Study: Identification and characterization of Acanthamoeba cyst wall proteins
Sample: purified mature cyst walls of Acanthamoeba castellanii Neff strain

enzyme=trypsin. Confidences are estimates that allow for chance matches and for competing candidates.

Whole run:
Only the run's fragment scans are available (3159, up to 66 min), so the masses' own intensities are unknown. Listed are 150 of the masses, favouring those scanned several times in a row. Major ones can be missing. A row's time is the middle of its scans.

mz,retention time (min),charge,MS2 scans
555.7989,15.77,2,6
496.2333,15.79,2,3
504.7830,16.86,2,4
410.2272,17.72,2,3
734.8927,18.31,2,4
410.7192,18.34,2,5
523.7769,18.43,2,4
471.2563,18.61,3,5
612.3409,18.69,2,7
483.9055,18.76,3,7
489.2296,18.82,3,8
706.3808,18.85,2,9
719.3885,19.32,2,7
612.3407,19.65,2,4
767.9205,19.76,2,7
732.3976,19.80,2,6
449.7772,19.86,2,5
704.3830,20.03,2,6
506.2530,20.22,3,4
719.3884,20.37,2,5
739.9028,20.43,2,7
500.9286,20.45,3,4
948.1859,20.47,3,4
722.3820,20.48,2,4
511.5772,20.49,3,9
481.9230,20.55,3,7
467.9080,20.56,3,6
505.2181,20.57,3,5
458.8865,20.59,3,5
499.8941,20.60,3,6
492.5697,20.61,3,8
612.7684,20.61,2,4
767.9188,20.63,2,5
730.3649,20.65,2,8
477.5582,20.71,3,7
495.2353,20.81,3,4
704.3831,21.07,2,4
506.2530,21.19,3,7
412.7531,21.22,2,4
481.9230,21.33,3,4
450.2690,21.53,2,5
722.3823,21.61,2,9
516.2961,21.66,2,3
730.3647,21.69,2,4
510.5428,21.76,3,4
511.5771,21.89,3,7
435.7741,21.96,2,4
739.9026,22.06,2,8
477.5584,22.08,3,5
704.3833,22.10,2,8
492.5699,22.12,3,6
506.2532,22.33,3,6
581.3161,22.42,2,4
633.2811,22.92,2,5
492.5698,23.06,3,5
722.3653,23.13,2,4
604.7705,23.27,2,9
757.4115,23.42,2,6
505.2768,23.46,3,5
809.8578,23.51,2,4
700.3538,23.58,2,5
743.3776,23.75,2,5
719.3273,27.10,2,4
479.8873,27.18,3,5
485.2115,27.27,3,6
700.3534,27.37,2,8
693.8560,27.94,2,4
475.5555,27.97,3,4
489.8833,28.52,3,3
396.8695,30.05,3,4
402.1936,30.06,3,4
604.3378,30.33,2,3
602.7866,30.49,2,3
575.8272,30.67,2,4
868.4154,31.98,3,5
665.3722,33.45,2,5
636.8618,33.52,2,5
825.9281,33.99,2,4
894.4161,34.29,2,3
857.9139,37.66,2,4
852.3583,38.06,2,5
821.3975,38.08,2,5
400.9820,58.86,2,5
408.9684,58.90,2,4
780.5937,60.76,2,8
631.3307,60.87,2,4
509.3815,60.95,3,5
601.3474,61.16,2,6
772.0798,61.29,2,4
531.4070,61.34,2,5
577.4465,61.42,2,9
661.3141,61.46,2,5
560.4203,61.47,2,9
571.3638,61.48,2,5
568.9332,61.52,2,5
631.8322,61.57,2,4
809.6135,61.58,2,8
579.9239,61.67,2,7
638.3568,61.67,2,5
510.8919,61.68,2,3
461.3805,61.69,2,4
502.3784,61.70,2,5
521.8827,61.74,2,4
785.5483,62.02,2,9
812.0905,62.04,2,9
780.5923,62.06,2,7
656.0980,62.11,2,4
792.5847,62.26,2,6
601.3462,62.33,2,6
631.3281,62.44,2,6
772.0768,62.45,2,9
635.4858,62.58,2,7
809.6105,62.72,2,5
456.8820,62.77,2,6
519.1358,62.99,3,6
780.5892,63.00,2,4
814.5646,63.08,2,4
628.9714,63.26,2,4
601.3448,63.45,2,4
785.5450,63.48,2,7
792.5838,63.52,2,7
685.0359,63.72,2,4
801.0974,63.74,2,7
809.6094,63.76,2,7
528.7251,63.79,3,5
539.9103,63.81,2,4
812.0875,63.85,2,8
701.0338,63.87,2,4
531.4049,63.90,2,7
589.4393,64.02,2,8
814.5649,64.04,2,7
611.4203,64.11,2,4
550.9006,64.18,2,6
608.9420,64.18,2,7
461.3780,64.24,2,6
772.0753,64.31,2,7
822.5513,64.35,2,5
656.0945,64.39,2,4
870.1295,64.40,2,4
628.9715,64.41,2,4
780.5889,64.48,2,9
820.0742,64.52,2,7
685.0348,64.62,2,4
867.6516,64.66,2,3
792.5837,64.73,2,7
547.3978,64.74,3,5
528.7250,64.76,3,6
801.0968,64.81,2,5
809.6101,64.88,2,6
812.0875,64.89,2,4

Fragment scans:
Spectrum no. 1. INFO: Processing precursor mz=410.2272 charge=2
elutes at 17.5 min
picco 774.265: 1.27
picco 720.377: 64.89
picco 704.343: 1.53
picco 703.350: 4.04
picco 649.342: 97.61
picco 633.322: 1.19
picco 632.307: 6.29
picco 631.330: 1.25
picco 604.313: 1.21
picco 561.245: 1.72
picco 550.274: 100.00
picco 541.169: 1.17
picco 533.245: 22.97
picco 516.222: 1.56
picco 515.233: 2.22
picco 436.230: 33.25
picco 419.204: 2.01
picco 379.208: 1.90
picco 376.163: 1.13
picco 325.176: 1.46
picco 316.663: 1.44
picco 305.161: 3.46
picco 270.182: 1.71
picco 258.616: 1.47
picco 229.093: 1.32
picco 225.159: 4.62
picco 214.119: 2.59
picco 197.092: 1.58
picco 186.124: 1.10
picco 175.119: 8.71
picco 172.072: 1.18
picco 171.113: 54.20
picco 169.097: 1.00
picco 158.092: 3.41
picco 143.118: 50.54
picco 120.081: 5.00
Assignments:
- y1 +R, 175.119
- y3 +GF, 379.208
- y4 +G, 436.230
- y5 +N, 550.274
- y6 +V, 649.342
- y6++, 325.176
- y7 +A, 720.377
- b2 +VA, 171.113
- b3 +V, 270.182
- y1-NH3, 158.092
- y2-NH3, 305.161
- y4-NH3, 419.204
- y5-NH3, 533.245
- y6-NH3++, 316.663
- y7-NH3, 703.350
- a2, 143.118
- internal-NG, 172.072
- internal-VN-CO, 186.124
- internal-VN, 214.119
- internal-NGG, 229.093
- internal-NGGF, 376.163
- immonium F, 120.081
Best match: VAVNGGFR, probability 99%

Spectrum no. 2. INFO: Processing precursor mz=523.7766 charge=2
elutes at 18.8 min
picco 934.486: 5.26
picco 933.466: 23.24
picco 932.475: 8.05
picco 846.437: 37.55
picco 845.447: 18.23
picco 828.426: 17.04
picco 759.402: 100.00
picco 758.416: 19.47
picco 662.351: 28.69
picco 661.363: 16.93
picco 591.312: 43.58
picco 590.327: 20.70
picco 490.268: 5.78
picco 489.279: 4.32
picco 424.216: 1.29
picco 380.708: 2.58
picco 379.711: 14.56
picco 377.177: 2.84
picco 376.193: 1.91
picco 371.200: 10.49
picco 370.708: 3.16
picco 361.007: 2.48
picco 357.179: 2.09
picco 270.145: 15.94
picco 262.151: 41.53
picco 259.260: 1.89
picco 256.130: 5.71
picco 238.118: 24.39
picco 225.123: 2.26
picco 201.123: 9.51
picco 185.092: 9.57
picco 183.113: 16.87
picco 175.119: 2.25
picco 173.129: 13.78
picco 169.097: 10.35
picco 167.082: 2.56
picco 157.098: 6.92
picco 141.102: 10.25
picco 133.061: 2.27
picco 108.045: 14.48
Assignments:
- y1 +R, 175.119
- y2 +S, 262.151
- y3 +N(deam), 377.177
- y4 +L, 490.268
- y5 +T, 591.312
- y6 +A, 662.351
- y7 +P, 759.402
- y8 +S, 846.437
- y9 +S, 933.466
- b2 +LS, 201.123
- y7-H2O++, 371.200
- y8-H2O, 828.426
- b2-H2O, 183.113
- b3-H2O, 270.145
- a2, 173.129
- internal-PA-CO, 141.102
- internal-SP-CO, 157.098
- internal-SP-H2O, 167.082
- internal-PA, 169.097
- internal-SP, 185.092
- internal-SPA-H2O, 238.118
- internal-SPA, 256.130
- internal-SPAT, 357.179
Best match: LSSPATLN(deam)SR, probability 95%

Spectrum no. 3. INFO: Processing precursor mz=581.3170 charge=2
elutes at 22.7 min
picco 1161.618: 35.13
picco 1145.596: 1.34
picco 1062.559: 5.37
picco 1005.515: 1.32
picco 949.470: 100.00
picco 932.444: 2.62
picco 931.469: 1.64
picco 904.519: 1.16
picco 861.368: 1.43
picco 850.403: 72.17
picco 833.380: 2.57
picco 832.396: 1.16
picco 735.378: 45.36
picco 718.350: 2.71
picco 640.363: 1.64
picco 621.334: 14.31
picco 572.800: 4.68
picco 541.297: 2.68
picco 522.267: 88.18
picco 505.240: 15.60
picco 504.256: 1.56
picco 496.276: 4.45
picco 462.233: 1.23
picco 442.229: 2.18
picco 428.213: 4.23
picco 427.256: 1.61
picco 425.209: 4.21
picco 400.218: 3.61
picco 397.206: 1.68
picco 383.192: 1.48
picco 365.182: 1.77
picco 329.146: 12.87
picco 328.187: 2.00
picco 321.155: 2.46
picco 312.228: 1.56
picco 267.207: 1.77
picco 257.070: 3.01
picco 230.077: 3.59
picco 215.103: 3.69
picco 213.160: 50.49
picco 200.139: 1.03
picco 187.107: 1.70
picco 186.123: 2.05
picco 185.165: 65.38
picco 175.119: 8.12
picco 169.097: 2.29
Assignments:
- y1 +R, 175.119
- y3 +SY, 425.209
- y4 +P, 522.267
- y5 +V, 621.334
- y6 +N, 735.378
- y7 +D, 850.403
- y8 +V, 949.470
- y9 +L, 1062.559
- b2 +VL, 213.160
- b3 +V, 312.228
- b4 +D, 427.256
- b5 +N, 541.297
- b6 +V, 640.363
- y2-NH3, 321.155
- y4-H2O, 504.256
- y4-NH3, 505.240
- y6-NH3, 718.350
- y7-H2O, 832.396
- y7-NH3, 833.380
- y8-H2O, 931.469
- y8-NH3, 932.444
- a2, 185.165
- precursor-NH3++, 572.800
- precursor, 1161.618
- internal-VD-CO, 187.107
- internal-VD, 215.103
- internal-DN, 230.077
- internal-LVD, 328.187
- internal-VDN, 329.146
- internal-VDNV, 428.213
- internal-LVDN, 442.229
Best match: VLVDNVPSYR, probability 99%

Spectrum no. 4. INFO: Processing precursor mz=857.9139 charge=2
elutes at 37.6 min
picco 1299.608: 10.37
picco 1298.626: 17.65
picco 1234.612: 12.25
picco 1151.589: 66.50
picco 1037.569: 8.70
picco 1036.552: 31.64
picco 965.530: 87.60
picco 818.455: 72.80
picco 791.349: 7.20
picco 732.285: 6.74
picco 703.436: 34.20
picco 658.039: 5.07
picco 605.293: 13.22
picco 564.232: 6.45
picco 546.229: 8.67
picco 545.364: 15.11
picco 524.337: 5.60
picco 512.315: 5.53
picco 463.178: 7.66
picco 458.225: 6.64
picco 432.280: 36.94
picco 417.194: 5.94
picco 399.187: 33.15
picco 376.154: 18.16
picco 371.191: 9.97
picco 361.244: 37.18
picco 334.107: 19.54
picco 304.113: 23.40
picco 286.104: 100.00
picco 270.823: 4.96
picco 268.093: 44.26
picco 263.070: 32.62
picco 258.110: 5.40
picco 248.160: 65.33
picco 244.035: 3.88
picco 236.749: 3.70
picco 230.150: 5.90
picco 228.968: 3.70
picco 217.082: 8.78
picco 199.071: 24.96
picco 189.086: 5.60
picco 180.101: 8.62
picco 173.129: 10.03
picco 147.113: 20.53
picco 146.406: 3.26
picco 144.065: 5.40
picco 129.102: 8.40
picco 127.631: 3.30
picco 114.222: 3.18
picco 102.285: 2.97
Assignments:
- y1 +K, 147.113
- y2 +T, 248.160
- y3 +I, 361.244
- y4 +A, 432.280
- y5 +L, 545.364
- y7 +SA, 703.436
- y8 +D, 818.455
- y9 +F, 965.530
- y10 +A, 1036.552
- y11 +D, 1151.589
- y12 +M(ox), 1298.626
- b2 +DT, 217.082
- b3 +S, 304.113
- b4 +L, 417.194
- b5 +M(ox), 564.232
- y1-H2O, 129.102
- y2-H2O, 230.150
- b2-H2O, 199.071
- b3-H2O, 286.104
- b4-H2O, 399.187
- b7-H2O, 732.285
- a2, 189.086
- internal-M(ox)D, 263.070
- internal-M(ox)DA, 334.107
- internal-LM(ox)D, 376.154
Best match: DTSLM(ox)DAFDSALAITK, probability 99%

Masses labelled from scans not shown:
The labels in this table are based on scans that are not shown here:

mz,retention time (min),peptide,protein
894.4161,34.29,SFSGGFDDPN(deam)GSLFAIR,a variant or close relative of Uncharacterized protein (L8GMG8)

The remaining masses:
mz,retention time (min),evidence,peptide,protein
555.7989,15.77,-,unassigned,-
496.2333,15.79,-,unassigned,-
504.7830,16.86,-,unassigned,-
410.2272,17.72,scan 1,VAVNGGFR,Choice-of-anchor A domain-containing protein (L8GRM4)
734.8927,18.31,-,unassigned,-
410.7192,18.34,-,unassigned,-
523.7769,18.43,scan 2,LSSPATLN(deam)SR,"Trypsin (P00761) of Sus scrofa, a contaminant"
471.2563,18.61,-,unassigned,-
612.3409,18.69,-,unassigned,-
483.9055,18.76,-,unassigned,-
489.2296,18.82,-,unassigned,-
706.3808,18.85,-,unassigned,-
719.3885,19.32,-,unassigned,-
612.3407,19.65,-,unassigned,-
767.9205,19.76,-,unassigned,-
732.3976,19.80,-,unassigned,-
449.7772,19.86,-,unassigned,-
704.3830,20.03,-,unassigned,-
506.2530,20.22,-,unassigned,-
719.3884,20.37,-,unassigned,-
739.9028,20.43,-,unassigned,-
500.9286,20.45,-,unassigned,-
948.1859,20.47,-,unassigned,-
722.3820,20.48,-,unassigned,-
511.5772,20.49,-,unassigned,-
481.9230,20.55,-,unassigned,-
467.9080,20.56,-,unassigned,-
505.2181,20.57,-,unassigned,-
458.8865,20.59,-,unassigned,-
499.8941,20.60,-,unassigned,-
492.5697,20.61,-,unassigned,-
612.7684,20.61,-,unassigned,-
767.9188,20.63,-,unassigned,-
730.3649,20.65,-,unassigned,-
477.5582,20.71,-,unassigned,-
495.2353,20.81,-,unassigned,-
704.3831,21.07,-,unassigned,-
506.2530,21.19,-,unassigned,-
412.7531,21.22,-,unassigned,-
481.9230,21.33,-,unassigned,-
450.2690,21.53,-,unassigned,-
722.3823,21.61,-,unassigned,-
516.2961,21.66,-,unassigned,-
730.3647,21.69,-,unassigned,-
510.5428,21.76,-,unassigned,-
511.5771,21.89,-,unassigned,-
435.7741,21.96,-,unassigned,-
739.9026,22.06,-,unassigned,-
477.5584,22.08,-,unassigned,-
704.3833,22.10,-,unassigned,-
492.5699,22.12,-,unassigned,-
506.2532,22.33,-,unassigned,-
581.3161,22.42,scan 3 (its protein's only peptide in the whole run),VLVDNVPSYR,Uncharacterized protein (L8HHH3) (rests on one peptide)
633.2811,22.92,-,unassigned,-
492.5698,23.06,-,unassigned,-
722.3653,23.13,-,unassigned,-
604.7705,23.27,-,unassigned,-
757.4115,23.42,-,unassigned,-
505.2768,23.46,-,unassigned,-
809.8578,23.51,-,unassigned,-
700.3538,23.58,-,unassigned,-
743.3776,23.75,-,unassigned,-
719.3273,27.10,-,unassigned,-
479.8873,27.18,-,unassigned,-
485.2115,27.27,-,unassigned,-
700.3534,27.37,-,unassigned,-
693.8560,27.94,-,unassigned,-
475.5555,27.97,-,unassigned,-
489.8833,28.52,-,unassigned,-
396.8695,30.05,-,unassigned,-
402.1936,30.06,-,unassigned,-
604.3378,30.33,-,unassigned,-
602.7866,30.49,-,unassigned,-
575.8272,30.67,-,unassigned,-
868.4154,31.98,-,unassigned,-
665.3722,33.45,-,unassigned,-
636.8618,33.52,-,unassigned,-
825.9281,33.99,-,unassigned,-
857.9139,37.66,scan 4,DTSLM(ox)DAFDSALAITK,Uncharacterized protein (L8GMG8)
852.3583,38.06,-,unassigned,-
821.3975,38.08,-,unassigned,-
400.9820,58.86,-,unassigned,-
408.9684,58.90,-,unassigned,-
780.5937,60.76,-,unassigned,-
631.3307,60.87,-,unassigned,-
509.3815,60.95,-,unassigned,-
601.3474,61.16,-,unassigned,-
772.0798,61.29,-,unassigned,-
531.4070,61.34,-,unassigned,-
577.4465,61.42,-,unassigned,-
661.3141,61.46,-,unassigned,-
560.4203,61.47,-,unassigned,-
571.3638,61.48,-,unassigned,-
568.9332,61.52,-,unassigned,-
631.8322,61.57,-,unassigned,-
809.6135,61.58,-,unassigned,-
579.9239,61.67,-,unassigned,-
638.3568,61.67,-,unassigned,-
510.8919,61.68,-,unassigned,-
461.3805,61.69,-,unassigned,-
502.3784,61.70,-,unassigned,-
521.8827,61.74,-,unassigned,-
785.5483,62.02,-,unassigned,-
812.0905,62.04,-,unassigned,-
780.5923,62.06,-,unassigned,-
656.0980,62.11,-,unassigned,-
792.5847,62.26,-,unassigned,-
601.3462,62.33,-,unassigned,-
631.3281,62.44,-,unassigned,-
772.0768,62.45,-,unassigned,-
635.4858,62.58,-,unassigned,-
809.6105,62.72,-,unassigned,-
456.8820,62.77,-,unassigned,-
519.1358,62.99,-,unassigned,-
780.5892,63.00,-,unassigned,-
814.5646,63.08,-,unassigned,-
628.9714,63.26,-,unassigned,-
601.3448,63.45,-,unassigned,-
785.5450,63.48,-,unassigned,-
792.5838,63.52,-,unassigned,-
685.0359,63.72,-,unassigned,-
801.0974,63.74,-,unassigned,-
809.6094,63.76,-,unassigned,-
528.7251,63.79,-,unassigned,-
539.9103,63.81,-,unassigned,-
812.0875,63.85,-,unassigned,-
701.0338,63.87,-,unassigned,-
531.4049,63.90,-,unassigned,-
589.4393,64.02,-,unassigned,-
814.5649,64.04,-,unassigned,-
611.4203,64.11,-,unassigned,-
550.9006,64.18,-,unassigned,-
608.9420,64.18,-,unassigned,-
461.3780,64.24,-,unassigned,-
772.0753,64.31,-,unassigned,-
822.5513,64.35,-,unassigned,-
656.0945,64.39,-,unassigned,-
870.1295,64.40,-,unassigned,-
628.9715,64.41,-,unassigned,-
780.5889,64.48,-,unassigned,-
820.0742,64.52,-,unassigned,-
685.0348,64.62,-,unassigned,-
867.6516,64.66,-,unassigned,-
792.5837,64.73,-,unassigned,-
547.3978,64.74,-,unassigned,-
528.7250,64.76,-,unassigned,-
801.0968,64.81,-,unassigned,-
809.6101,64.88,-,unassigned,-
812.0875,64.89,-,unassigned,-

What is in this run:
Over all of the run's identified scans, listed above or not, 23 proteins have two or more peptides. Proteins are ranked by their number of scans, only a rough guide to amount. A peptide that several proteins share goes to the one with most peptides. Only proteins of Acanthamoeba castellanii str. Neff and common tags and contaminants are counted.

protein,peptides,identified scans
"Uncharacterized protein (ACA1_131600, L8GMG8)",15,52
"Trypsin (P00761, Sus scrofa), a common contaminant",7,29
"Twinarginine translocation pathway protein, putative (ACA1_068450, L8HFQ2)",11,25
"Carbohydrate binding domain cbm49 protein (ACA1_245650, L8GK98)",5,23
"Choice-of-anchor A domain-containing protein (ACA1_164810, L8GRM4)",7,19
"Eukaryotic porin protein (ACA1_105930, L8GMR7)",14,17
"NHL repeatcontaining protein (ACA1_366130, L8GLW2)",2,11
"Keratin, type II cytoskeletal 1 (KRT1, P04264, Homo sapiens), a common contaminant",9,10
"Polymorphic outer membrane protein (ACA1_068630, L8HCK8)",3,10
"Keratin, type I cytoskeletal 10 (KRT10, P13645, Homo sapiens), a common contaminant",9,9
"Uncharacterized protein (ACA1_374130, L8GJH8)",4,5
"Right handed beta helix domain-containing protein (ACA1_153260, L8HFV3)",3,5
"Uncharacterized protein (ACA1_350360, L8HMK1)",3,5
"Kazaltype serine protease inhibitor domain containing protein (ACA1_291590, L8HLQ2)",3,4
"Uncharacterized protein (ACA1_376780, L8HHM4)",3,4
"Uncharacterized protein (ACA1_253470, L8HAX9)",2,4
"DUF541 domain-containing protein (ACA1_136090, L8GEU2)",2,3
"Spherulin, putative (ACA1_277860, L8H6S8)",2,3
"Keratin, type II cytoskeletal 2 epidermal (KRT2, P35908, Homo sapiens), a common contaminant",2,2
"Peptidase S8 and S53 subtilisin kexin sedolisin, putative (ACA1_222700, L8GS49)",2,2
"TIGR03118 family protein (ACA1_208490, L8H0S6)",2,2
"Carbohydrate binding domain cbm49 protein (ACA1_377670, L8GSU2)",2,2
"Right handed beta helix domain-containing protein (ACA1_220210, L8GQU4)",2,2